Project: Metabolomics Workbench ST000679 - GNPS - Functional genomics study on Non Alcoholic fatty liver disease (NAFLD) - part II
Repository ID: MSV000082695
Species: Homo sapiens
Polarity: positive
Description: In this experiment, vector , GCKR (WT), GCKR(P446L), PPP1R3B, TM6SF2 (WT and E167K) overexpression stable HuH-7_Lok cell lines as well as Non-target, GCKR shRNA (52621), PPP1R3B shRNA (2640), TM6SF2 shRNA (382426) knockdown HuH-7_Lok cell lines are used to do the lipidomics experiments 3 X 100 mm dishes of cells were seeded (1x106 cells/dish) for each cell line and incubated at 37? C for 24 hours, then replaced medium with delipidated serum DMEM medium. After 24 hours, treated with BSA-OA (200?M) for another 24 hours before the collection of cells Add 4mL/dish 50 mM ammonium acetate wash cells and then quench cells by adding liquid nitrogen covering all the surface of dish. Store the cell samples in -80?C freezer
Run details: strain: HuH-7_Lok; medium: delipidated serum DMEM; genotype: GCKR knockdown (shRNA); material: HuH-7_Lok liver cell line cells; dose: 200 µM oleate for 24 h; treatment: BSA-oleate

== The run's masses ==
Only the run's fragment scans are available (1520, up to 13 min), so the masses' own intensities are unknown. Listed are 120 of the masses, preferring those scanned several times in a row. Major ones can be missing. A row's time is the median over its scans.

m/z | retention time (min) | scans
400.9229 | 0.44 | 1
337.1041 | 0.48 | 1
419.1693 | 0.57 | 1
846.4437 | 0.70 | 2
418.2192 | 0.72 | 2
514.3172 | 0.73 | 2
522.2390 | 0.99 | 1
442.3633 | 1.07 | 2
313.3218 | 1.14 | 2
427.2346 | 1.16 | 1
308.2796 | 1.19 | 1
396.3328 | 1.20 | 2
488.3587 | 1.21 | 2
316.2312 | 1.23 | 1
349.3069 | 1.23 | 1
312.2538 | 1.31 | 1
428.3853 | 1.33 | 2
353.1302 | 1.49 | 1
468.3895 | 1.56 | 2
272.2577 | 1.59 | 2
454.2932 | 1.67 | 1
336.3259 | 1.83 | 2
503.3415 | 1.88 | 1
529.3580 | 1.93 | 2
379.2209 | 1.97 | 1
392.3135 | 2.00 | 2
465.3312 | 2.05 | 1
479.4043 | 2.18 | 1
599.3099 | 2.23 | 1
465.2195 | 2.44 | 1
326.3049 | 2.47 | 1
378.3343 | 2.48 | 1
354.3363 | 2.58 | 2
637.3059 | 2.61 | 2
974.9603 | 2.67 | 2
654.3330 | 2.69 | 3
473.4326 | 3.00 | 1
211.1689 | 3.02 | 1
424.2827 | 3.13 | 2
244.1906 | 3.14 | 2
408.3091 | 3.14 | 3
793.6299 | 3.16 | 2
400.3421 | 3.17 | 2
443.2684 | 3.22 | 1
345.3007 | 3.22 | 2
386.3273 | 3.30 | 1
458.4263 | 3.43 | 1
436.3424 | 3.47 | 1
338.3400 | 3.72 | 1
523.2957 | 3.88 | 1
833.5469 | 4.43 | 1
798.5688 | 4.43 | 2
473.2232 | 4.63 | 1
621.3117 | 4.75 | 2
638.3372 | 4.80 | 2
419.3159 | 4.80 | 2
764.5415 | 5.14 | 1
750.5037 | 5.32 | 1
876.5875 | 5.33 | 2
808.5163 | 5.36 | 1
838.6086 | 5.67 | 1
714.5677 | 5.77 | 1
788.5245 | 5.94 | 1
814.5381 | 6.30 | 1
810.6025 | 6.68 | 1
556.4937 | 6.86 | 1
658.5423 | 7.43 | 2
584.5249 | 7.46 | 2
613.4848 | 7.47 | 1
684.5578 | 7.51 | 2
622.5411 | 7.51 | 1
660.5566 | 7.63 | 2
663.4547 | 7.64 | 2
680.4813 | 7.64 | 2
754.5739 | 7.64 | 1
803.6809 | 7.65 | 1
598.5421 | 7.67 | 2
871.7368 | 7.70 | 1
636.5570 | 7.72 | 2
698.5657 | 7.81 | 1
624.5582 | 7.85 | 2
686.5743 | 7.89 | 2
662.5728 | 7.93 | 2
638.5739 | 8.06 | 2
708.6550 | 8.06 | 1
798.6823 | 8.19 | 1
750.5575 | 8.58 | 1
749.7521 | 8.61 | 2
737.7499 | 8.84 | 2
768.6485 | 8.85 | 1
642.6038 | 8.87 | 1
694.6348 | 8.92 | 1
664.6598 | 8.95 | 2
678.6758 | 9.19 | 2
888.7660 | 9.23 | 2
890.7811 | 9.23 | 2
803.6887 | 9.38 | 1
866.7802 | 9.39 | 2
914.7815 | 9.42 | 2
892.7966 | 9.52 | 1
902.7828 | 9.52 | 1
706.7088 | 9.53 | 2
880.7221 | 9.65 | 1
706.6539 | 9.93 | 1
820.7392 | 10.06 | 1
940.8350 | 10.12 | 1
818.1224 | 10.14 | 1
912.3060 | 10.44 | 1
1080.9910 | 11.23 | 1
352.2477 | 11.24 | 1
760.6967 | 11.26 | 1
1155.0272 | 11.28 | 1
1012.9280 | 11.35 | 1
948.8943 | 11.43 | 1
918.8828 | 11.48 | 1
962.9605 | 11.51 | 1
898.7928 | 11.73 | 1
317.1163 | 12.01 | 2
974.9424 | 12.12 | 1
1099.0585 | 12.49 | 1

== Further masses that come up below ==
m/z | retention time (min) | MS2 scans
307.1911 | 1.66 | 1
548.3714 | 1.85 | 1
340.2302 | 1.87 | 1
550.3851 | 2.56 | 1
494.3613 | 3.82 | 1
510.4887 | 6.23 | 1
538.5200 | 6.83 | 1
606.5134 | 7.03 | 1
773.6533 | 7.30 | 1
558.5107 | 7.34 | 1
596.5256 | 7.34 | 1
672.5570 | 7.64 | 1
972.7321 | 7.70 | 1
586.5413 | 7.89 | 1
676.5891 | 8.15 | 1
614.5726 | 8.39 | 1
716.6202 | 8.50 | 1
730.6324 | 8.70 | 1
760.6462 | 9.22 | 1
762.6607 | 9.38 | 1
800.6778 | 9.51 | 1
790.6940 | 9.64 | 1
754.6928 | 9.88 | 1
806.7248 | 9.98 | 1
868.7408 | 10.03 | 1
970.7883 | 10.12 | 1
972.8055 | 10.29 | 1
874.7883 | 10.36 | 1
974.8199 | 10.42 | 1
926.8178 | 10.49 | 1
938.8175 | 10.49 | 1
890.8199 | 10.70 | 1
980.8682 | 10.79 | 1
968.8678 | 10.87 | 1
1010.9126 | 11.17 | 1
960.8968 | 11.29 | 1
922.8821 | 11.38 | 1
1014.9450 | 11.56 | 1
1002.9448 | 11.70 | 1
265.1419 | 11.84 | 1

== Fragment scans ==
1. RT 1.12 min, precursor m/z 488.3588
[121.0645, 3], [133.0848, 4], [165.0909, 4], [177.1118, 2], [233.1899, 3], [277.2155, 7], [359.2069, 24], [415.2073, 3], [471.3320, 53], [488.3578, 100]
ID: [M+NH4]+ of C26H46O7, probably CC(C)(C)CC(C)(C)c1ccc(OCCOCCOCCOCCOCCOCCO)cc1.
Structure candidates for C26H46O7 [M+NH4]+, most likely first:
  78% CC(C)(C)CC(C)(C)c1ccc(OCCOCCOCCOCCOCCOCCO)cc1
  22% other
Peak formulas, by exact mass:
  488.3578: precursor
  471.3320: C26H47O7+ (loss of NH3)
  359.2069: C18H31O7+ (piece *c1ccc(OCCOCCOCCOCCOCCOCCO)cc1)
  233.1899: C16H25O+ (piece *CCOc1ccc(C(C)(C)CC(C)(C)C)cc1)
  165.0909: C10H13O2+
  121.0645: C8H9O+

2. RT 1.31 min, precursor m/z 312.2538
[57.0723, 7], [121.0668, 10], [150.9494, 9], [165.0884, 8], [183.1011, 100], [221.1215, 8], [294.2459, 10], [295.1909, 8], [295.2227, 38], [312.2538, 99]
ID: Tentatively NP-40, CC(C)(C)CC(C)(C)c1ccc(OCCOCCO)cc1 (C18H30O3, [M+NH4]+).
Structure candidates for C18H30O3 [M+NH4]+, most likely first:
  58% NP-40, CC(C)(C)CC(C)(C)c1ccc(OCCOCCO)cc1
  3% 2-[2-(4-octylphenoxy)ethoxy]ethanol, CCCCCCCCc1ccc(OCCOCCO)cc1
  39% other
Peak formulas, by exact mass:
  312.2538: precursor
  183.1011: C10H15O3+

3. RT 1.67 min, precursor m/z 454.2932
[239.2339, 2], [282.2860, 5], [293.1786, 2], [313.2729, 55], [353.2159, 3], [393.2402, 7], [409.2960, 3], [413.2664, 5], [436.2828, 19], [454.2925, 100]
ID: Lipid: LPE 16:0 (C21H44NO7P, [M+H]+).
Peak formulas, by exact mass:
  454.2925: precursor
  436.2828: C21H43NO6P+ (loss of H2O)
  413.2664: C19H42O7P+ (loss of C2H3N)
  393.2402: C19H38O6P+ (loss of C2H7NO)
  313.2729: C19H37O3+

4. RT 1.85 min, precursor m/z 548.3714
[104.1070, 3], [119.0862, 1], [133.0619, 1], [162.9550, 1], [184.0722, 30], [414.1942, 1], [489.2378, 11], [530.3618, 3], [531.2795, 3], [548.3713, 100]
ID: lysophosphatidylcholine; LPC 20:2; C28H54NO7P; [M+H]+.
Peak formulas, by exact mass:
  548.3713: precursor
  530.3618: C28H53NO6P+ (loss of H2O)
  119.0862: C9H11+
  104.1070: C5H14NO+

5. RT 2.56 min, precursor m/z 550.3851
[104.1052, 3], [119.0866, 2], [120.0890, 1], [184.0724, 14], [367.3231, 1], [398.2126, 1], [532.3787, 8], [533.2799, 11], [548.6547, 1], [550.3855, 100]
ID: Tentatively the lipid LPC 20:1 (C28H56NO7P, [M+H]+).
Peak formulas, by exact mass:
  550.3855: precursor
  532.3787: C28H55NO6P+ (loss of H2O)

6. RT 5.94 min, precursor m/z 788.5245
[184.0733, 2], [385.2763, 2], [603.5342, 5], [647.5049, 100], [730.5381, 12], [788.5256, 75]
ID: Level 3: PE 40:8 | C45H74NO8P | [M+H]+.
Peak formulas, by exact mass:
  788.5256: precursor
  647.5049: C43H67O4+
  603.5342: C39H71O4+

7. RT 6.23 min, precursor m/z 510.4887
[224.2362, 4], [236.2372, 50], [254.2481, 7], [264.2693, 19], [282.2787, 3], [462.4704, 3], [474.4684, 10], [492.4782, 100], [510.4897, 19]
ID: Tentatively the lipid Cer 32:1;O2 (C32H63NO3, [M+H]+).
Peak formulas, by exact mass:
  510.4897: precursor
  492.4782: C32H62NO2+ (loss of H2O)
  474.4684: C32H60NO+ (loss of 2 H2O)
  264.2693: C18H34N+
  254.2481: C16H32NO+
  236.2372: C16H30N+

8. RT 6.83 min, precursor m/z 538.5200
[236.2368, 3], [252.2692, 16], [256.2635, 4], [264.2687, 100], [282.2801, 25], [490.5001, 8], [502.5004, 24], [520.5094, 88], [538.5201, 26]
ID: The fragments point to ceramide: Cer 18:1;O2/16:0, C34H67NO3, [M+H]+.
Peak formulas, by exact mass:
  538.5201: precursor
  520.5094: C34H66NO2+ (loss of H2O)
  502.5004: C34H64NO+ (loss of 2 H2O)
  490.5001: C33H64NO+ (loss of CH4O2)
  282.2801: C18H36NO+
  264.2687: C18H34N+
  252.2692: C17H34N+

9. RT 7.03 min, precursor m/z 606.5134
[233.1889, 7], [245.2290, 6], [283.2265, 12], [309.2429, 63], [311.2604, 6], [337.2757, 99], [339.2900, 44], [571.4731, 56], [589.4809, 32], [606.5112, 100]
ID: Level 3: DG 34:4 | C37H64O5 | [M+NH4]+.
Peak formulas, by exact mass:
  606.5112: precursor
  589.4809: C37H65O5+ (loss of NH3)
  571.4731: C37H63O4+ (loss of H2O + NH3)
  339.2900: C21H39O3+
  309.2429: C19H33O3+
  283.2265: C17H31O3+

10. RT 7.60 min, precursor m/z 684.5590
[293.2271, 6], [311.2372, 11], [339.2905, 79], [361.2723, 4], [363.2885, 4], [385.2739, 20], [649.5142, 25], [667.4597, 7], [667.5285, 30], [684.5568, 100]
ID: [M+NH4]+ of DG 18:1_22:6, C43H70O5 (rule-based lipid annotation).
Peak formulas, by exact mass:
  684.5568: precursor
  667.5285: C43H71O5+ (loss of NH3)
  385.2739: C25H37O3+
  363.2885: C23H39O3+
  361.2723: C23H37O3+
  339.2905: C21H39O3+
  311.2372: C22H31O+
  293.2271: C22H29+

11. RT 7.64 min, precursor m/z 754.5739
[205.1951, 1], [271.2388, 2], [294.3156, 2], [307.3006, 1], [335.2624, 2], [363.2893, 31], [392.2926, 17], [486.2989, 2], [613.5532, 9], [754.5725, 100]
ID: Tentatively the lipid PE O-38:4 (C43H80NO7P, [M+H]+).
Peak formulas, by exact mass:
  754.5725: precursor
  613.5532: C41H73O3+
  486.2989: C25H45NO6P+
  392.2926: C20H43NO4P+
  363.2893: C23H39O3+
  294.3156: C20H40N+

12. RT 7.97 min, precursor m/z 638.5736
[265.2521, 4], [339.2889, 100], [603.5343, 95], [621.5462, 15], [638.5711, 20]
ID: Fragments are those of a diacylglycerol. Mass fits DG 18:1_18:1, C39H72O5, as [M+NH4]+.
Peak formulas, by exact mass:
  638.5711: precursor
  621.5462: C39H73O5+ (loss of NH3)
  603.5343: C39H71O4+ (loss of H2O + NH3)
  339.2889: C21H39O3+
  265.2521: C18H33O+

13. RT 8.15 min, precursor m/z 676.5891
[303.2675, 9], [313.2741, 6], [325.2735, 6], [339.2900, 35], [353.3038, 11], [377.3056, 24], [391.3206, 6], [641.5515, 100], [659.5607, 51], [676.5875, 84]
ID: Level 3: DG 18:1_21:3 | C42H74O5 | [M+NH4]+.
Peak formulas, by exact mass:
  676.5875: precursor
  659.5607: C42H75O5+ (loss of NH3)
  641.5515: C42H73O4+ (loss of H2O + NH3)
  391.3206: C25H43O3+
  377.3056: C24H41O3+
  353.3038: C22H41O3+
  339.2900: C21H39O3+
  325.2735: C20H37O3+
  313.2741: C19H37O3+
  303.2675: C21H35O+

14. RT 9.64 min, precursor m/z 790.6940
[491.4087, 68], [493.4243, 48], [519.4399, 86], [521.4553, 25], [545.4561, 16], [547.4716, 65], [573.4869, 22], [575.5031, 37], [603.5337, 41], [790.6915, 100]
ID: triacylglycerol; TG 46:3; C49H88O6; [M+NH4]+.
Peak formulas, by exact mass:
  790.6915: precursor
  603.5337: C39H71O4+
  575.5031: C37H67O4+
  573.4869: C37H65O4+
  547.4716: C35H63O4+
  545.4561: C35H61O4+
  521.4553: C33H61O4+
  519.4399: C33H59O4+
  493.4243: C31H57O4+
  491.4087: C31H55O4+

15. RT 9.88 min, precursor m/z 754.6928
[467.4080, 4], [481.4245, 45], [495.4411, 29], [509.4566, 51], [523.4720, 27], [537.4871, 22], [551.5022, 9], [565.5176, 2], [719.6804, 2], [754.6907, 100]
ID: triacylglycerol; TG 43:0; C46H88O6; [M+NH4]+.
Peak formulas, by exact mass:
  754.6907: precursor
  565.5176: C36H69O4+
  551.5022: C35H67O4+
  537.4871: C34H65O4+
  523.4720: C33H63O4+
  509.4566: C32H61O4+
  495.4411: C31H59O4+
  481.4245: C30H57O4+
  467.4080: C29H55O4+

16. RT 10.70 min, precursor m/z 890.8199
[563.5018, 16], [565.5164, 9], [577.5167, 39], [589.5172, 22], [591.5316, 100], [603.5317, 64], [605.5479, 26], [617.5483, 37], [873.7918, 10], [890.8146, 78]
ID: Level 3: TG 53:2 | C56H104O6 | [M+NH4]+.
Peak formulas, by exact mass:
  890.8146: precursor
  873.7918: C56H105O6+ (loss of NH3)
  617.5483: C40H73O4+
  605.5479: C39H73O4+
  589.5172: C38H69O4+
  577.5167: C37H69O4+
  563.5018: C36H67O4+

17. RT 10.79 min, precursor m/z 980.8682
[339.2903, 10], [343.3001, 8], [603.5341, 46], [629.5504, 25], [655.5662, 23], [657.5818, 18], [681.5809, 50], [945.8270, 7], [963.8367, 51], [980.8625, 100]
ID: [M+NH4]+ of TG 60:6, C63H110O6 (rule-based lipid annotation).
Peak formulas, by exact mass:
  980.8625: precursor
  963.8367: C63H111O6+ (loss of NH3)
  945.8270: C63H109O5+ (loss of H2O + NH3)
  681.5809: C45H77O4+
  657.5818: C43H77O4+
  655.5662: C43H75O4+
  629.5504: C41H73O4+
  603.5341: C39H71O4+
  343.3001: C24H39O+
  339.2903: C21H39O3+

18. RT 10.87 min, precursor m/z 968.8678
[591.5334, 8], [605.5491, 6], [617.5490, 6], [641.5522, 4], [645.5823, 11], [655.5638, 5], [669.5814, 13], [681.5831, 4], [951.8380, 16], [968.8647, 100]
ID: Lipid: TG 59:5 (C62H110O6, [M+NH4]+).
Peak formulas, by exact mass:
  968.8647: precursor
  951.8380: C62H111O6+ (loss of NH3)
  681.5831: C45H77O4+
  669.5814: C44H77O4+
  655.5638: C43H75O4+
  645.5823: C42H77O4+
  641.5522: C42H73O4+
  617.5490: C40H73O4+
  605.5491: C39H73O4+
  591.5334: C38H71O4+

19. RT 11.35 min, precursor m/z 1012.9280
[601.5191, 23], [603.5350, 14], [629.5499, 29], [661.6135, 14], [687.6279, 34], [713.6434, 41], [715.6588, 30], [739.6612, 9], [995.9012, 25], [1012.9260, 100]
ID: Lipid: TG 62:4 (C65H118O6, [M+NH4]+).
Peak formulas, by exact mass:
  1012.9260: precursor
  995.9012: C65H119O6+ (loss of NH3)
  739.6612: C49H87O4+
  715.6588: C47H87O4+
  713.6434: C47H85O4+
  687.6279: C45H83O4+
  661.6135: C43H81O4+
  629.5499: C41H73O4+
  603.5350: C39H71O4+
  601.5191: C39H69O4+

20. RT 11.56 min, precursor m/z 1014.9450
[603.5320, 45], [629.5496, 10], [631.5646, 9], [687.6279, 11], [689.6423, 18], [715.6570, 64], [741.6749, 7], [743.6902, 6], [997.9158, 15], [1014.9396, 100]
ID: Level 3: TG 62:3 | C65H120O6 | [M+NH4]+. Only the total of carbons and double bonds is known.
Peak formulas, by exact mass:
  1014.9396: precursor
  997.9158: C65H121O6+ (loss of NH3)
  743.6902: C49H91O4+
  741.6749: C49H89O4+
  715.6570: C47H87O4+
  689.6423: C45H85O4+
  687.6279: C45H83O4+
  631.5646: C41H75O4+
  629.5496: C41H73O4+

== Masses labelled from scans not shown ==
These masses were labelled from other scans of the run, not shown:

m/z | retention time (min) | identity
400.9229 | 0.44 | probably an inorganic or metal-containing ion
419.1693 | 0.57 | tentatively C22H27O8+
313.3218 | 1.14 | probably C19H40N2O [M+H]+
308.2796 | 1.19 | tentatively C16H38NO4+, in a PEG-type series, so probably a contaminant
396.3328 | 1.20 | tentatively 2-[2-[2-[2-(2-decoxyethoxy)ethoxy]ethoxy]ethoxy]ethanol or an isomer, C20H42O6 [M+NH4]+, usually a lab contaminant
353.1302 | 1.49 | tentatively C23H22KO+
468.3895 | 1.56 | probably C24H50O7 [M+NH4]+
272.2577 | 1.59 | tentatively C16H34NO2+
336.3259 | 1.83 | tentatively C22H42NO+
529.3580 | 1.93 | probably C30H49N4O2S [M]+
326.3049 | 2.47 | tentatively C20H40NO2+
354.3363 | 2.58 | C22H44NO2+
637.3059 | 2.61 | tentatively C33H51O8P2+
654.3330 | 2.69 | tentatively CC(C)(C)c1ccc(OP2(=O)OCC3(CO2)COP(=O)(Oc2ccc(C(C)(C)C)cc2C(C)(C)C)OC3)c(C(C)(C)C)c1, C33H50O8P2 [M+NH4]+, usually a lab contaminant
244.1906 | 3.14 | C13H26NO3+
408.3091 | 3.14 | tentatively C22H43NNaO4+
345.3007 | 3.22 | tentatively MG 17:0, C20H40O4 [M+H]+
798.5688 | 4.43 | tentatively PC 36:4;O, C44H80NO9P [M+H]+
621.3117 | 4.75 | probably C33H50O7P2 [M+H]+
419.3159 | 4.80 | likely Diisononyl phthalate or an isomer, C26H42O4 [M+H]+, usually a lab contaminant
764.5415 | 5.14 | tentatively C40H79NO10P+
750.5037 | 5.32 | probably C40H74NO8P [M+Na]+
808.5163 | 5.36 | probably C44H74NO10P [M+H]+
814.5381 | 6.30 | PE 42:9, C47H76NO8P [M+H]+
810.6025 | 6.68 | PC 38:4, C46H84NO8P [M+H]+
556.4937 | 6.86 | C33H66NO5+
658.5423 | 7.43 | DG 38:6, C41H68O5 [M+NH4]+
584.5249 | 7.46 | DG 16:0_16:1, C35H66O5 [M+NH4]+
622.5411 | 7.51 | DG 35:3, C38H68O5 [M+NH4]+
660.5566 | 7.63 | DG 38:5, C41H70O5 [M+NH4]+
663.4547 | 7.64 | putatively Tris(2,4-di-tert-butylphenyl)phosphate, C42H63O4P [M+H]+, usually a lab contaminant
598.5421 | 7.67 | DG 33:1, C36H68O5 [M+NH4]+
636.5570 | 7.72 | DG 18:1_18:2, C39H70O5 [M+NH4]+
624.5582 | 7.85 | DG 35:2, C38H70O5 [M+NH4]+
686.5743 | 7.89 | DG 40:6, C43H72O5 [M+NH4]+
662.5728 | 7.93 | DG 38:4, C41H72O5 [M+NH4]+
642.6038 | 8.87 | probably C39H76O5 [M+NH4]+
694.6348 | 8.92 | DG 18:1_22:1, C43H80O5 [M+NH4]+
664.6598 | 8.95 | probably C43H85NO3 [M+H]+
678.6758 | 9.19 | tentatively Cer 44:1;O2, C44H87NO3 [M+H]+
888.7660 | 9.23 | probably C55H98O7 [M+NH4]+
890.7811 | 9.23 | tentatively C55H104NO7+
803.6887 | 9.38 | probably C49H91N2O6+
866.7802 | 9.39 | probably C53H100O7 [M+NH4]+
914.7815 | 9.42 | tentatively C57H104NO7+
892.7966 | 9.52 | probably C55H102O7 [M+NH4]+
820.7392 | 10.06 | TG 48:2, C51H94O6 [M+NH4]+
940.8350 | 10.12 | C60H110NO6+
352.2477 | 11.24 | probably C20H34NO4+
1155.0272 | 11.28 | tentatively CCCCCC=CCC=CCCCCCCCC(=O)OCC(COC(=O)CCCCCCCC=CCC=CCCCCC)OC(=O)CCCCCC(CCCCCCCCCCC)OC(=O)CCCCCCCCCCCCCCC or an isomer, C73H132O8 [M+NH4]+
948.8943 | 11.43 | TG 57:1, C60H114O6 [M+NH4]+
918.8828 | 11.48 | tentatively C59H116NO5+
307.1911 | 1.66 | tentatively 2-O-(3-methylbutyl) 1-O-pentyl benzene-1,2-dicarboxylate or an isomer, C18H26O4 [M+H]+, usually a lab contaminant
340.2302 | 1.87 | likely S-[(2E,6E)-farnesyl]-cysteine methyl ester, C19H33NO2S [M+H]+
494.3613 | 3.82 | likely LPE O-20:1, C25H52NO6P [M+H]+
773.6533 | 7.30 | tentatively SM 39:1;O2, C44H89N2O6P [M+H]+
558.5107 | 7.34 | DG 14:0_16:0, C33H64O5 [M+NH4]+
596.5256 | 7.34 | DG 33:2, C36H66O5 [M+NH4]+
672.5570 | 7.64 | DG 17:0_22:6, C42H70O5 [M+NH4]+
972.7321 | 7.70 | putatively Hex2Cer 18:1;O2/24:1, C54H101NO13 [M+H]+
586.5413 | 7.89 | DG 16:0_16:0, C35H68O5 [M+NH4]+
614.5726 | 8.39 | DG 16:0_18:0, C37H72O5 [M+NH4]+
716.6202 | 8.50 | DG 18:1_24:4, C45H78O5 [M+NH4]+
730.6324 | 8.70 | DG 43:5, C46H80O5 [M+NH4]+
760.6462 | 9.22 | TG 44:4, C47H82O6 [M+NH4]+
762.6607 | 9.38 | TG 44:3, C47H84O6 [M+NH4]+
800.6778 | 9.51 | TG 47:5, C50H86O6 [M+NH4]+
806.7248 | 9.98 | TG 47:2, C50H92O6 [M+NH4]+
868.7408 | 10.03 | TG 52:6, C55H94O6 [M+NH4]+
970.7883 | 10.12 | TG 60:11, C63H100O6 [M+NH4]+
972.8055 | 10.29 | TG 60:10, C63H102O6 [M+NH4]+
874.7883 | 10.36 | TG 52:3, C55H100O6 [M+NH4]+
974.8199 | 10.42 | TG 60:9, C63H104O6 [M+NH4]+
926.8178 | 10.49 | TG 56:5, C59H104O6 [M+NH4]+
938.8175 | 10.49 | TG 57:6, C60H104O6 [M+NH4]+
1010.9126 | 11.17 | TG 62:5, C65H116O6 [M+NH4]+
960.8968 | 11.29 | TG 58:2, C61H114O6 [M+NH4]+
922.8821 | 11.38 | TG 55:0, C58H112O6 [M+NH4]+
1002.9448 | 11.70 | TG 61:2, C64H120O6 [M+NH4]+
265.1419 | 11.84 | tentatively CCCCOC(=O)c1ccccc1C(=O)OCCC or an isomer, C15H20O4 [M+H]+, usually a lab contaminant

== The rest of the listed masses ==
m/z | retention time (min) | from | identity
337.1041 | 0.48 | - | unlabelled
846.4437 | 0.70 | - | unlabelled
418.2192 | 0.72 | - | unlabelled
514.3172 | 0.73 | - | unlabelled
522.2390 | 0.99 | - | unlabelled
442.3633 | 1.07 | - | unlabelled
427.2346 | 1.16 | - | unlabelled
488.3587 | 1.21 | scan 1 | likely CC(C)(C)CC(C)(C)c1ccc(OCCOCCOCCOCCOCCOCCO)cc1, C26H46O7 [M+NH4]+, usually a lab contaminant
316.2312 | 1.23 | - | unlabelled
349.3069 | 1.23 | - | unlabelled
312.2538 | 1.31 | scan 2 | tentatively NP-40, C18H30O3 [M+NH4]+, usually a lab contaminant
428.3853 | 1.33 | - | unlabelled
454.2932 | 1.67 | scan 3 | LPE 16:0, C21H44NO7P [M+H]+
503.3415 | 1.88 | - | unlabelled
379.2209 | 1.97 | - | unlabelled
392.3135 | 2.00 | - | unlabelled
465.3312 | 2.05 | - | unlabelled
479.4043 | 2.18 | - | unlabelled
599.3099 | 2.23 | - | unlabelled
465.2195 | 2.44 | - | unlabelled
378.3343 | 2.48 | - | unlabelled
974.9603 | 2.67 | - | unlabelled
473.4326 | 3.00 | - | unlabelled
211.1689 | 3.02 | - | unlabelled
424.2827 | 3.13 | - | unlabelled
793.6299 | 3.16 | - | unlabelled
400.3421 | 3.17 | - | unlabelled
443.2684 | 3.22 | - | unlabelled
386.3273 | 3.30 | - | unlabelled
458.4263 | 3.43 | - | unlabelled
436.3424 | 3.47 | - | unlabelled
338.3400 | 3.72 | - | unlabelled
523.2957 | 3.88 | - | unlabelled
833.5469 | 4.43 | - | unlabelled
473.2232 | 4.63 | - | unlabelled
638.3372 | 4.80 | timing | probably [M+NH4]+ of the molecule that gives 621.3117 (C33H50O7P2)
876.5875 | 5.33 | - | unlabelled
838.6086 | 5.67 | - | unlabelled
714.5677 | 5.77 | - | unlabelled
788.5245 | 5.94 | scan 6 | PE 40:8, C45H74NO8P [M+H]+
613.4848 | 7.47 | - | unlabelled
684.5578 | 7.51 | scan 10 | DG 18:1_22:6, C43H70O5 [M+NH4]+
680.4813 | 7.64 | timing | probably [M+NH4]+ of the molecule that gives 663.4547 (putatively Tris(2,4-di-tert-butylphenyl)phosphate), usually a lab contaminant
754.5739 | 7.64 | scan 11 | tentatively PE O-38:4, C43H80NO7P [M+H]+
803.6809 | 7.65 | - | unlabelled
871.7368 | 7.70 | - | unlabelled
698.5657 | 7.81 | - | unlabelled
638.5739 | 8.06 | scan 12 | DG 18:1_18:1, C39H72O5 [M+NH4]+
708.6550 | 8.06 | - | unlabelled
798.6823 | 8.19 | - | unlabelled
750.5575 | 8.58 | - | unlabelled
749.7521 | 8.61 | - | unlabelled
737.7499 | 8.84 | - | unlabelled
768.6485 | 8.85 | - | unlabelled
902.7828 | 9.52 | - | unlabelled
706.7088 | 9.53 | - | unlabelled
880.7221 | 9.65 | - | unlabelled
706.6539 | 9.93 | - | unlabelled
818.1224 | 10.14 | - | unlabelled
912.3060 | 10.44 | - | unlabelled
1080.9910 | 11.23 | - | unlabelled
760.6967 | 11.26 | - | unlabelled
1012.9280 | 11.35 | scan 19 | TG 62:4, C65H118O6 [M+NH4]+
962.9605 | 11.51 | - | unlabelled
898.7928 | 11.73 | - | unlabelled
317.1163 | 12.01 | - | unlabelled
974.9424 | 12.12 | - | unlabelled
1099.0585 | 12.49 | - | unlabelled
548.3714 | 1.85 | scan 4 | LPC 20:2, C28H54NO7P [M+H]+
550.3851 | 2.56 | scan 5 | tentatively LPC 20:1, C28H56NO7P [M+H]+
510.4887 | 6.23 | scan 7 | tentatively Cer 32:1;O2, C32H63NO3 [M+H]+
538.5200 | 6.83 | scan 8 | Cer 18:1;O2/16:0, C34H67NO3 [M+H]+
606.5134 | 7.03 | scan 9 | DG 34:4, C37H64O5 [M+NH4]+
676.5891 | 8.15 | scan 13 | DG 18:1_21:3, C42H74O5 [M+NH4]+
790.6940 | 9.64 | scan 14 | TG 46:3, C49H88O6 [M+NH4]+
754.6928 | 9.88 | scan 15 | TG 43:0, C46H88O6 [M+NH4]+
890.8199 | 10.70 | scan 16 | TG 53:2, C56H104O6 [M+NH4]+
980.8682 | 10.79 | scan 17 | TG 60:6, C63H110O6 [M+NH4]+
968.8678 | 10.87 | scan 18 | TG 59:5, C62H110O6 [M+NH4]+
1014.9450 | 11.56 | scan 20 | TG 62:3, C65H120O6 [M+NH4]+

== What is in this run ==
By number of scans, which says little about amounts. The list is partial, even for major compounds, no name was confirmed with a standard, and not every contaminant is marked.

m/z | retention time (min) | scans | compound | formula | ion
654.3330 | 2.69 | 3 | tentatively CC(C)(C)c1ccc(OP2(=O)OCC3(CO2)COP(=O)(Oc2ccc(C(C)(C)C)cc2C(C)(C)C)OC3)c(C(C)(C)C)c1, usually a lab contaminant | C33H50O8P2 | [M+NH4]+
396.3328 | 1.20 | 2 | tentatively 2-[2-[2-[2-(2-decoxyethoxy)ethoxy]ethoxy]ethoxy]ethanol or an isomer, usually a lab contaminant | C20H42O6 | [M+NH4]+
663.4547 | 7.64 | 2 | putatively Tris(2,4-di-tert-butylphenyl)phosphate, usually a lab contaminant | C42H63O4P | [M+H]+
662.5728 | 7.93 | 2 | DG 38:4 | C41H72O5 | [M+NH4]+
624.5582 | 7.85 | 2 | DG 35:2 | C38H70O5 | [M+NH4]+
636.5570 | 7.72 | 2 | DG 18:1_18:2 | C39H70O5 | [M+NH4]+
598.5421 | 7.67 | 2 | DG 33:1 | C36H68O5 | [M+NH4]+
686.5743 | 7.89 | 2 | DG 40:6 | C43H72O5 | [M+NH4]+
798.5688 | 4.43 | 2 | tentatively PC 36:4;O | C44H80NO9P | [M+H]+
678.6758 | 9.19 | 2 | tentatively Cer 44:1;O2 | C44H87NO3 | [M+H]+
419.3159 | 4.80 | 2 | likely Diisononyl phthalate or an isomer, usually a lab contaminant | C26H42O4 | [M+H]+
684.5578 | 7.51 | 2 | DG 18:1_22:6 | C43H70O5 | [M+NH4]+
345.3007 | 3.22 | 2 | tentatively MG 17:0 | C20H40O4 | [M+H]+
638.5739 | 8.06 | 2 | DG 18:1_18:1 | C39H72O5 | [M+NH4]+
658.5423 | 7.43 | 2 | DG 38:6 | C41H68O5 | [M+NH4]+
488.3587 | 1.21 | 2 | likely CC(C)(C)CC(C)(C)c1ccc(OCCOCCOCCOCCOCCOCCO)cc1, usually a lab contaminant | C26H46O7 | [M+NH4]+
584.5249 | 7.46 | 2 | DG 16:0_16:1 | C35H66O5 | [M+NH4]+
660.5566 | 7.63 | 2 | DG 38:5 | C41H70O5 | [M+NH4]+
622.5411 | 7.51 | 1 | DG 35:3 | C38H68O5 | [M+NH4]+
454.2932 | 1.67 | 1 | LPE 16:0 | C21H44NO7P | [M+H]+
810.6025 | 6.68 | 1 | PC 38:4 | C46H84NO8P | [M+H]+
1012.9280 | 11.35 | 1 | TG 62:4 | C65H118O6 | [M+NH4]+
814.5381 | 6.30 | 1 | PE 42:9 | C47H76NO8P | [M+H]+
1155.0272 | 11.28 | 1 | tentatively CCCCCC=CCC=CCCCCCCCC(=O)OCC(COC(=O)CCCCCCCC=CCC=CCCCCC)OC(=O)CCCCCC(CCCCCCCCCCC)OC(=O)CCCCCCCCCCCCCCC or an isomer | C73H132O8 | [M+NH4]+
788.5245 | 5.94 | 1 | PE 40:8 | C45H74NO8P | [M+H]+
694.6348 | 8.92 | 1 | DG 18:1_22:1 | C43H80O5 | [M+NH4]+
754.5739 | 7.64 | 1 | tentatively PE O-38:4 | C43H80NO7P | [M+H]+
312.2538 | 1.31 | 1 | tentatively NP-40, usually a lab contaminant | C18H30O3 | [M+NH4]+
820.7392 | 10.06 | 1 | TG 48:2 | C51H94O6 | [M+NH4]+
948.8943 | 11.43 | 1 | TG 57:1 | C60H114O6 | [M+NH4]+
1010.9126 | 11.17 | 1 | TG 62:5 | C65H116O6 | [M+NH4]+
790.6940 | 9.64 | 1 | TG 46:3 | C49H88O6 | [M+NH4]+
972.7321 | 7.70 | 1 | putatively Hex2Cer 18:1;O2/24:1 | C54H101NO13 | [M+H]+
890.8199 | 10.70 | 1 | TG 53:2 | C56H104O6 | [M+NH4]+
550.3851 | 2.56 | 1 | tentatively LPC 20:1 | C28H56NO7P | [M+H]+
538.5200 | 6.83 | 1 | Cer 18:1;O2/16:0 | C34H67NO3 | [M+H]+
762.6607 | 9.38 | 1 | TG 44:3 | C47H84O6 | [M+NH4]+
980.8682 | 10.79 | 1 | TG 60:6 | C63H110O6 | [M+NH4]+
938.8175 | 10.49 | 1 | TG 57:6 | C60H104O6 | [M+NH4]+
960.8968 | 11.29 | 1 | TG 58:2 | C61H114O6 | [M+NH4]+
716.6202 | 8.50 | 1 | DG 18:1_24:4 | C45H78O5 | [M+NH4]+
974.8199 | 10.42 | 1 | TG 60:9 | C63H104O6 | [M+NH4]+
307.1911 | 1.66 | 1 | tentatively 2-O-(3-methylbutyl) 1-O-pentyl benzene-1,2-dicarboxylate or an isomer, usually a lab contaminant | C18H26O4 | [M+H]+
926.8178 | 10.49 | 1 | TG 56:5 | C59H104O6 | [M+NH4]+
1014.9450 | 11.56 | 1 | TG 62:3 | C65H120O6 | [M+NH4]+
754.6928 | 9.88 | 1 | TG 43:0 | C46H88O6 | [M+NH4]+
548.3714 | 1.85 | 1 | LPC 20:2 | C28H54NO7P | [M+H]+
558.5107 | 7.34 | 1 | DG 14:0_16:0 | C33H64O5 | [M+NH4]+
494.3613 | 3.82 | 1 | likely LPE O-20:1 | C25H52NO6P | [M+H]+
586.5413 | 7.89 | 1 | DG 16:0_16:0 | C35H68O5 | [M+NH4]+
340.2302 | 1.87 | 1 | likely S-[(2E,6E)-farnesyl]-cysteine methyl ester | C19H33NO2S | [M+H]+
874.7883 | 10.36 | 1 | TG 52:3 | C55H100O6 | [M+NH4]+
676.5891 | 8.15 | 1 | DG 18:1_21:3 | C42H74O5 | [M+NH4]+
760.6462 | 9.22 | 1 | TG 44:4 | C47H82O6 | [M+NH4]+
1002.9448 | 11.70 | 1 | TG 61:2 | C64H120O6 | [M+NH4]+
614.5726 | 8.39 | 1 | DG 16:0_18:0 | C37H72O5 | [M+NH4]+
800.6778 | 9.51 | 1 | TG 47:5 | C50H86O6 | [M+NH4]+
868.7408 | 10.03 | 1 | TG 52:6 | C55H94O6 | [M+NH4]+
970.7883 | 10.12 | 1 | TG 60:11 | C63H100O6 | [M+NH4]+
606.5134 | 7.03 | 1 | DG 34:4 | C37H64O5 | [M+NH4]+
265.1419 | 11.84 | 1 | tentatively CCCCOC(=O)c1ccccc1C(=O)OCCC or an isomer, usually a lab contaminant | C15H20O4 | [M+H]+
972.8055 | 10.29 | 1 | TG 60:10 | C63H102O6 | [M+NH4]+
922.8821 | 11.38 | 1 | TG 55:0 | C58H112O6 | [M+NH4]+
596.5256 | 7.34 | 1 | DG 33:2 | C36H66O5 | [M+NH4]+
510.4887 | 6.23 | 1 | tentatively Cer 32:1;O2 | C32H63NO3 | [M+H]+
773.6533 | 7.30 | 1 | tentatively SM 39:1;O2 | C44H89N2O6P | [M+H]+
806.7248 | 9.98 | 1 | TG 47:2 | C50H92O6 | [M+NH4]+
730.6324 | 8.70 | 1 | DG 43:5 | C46H80O5 | [M+NH4]+
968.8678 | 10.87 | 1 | TG 59:5 | C62H110O6 | [M+NH4]+
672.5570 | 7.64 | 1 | DG 17:0_22:6 | C42H70O5 | [M+NH4]+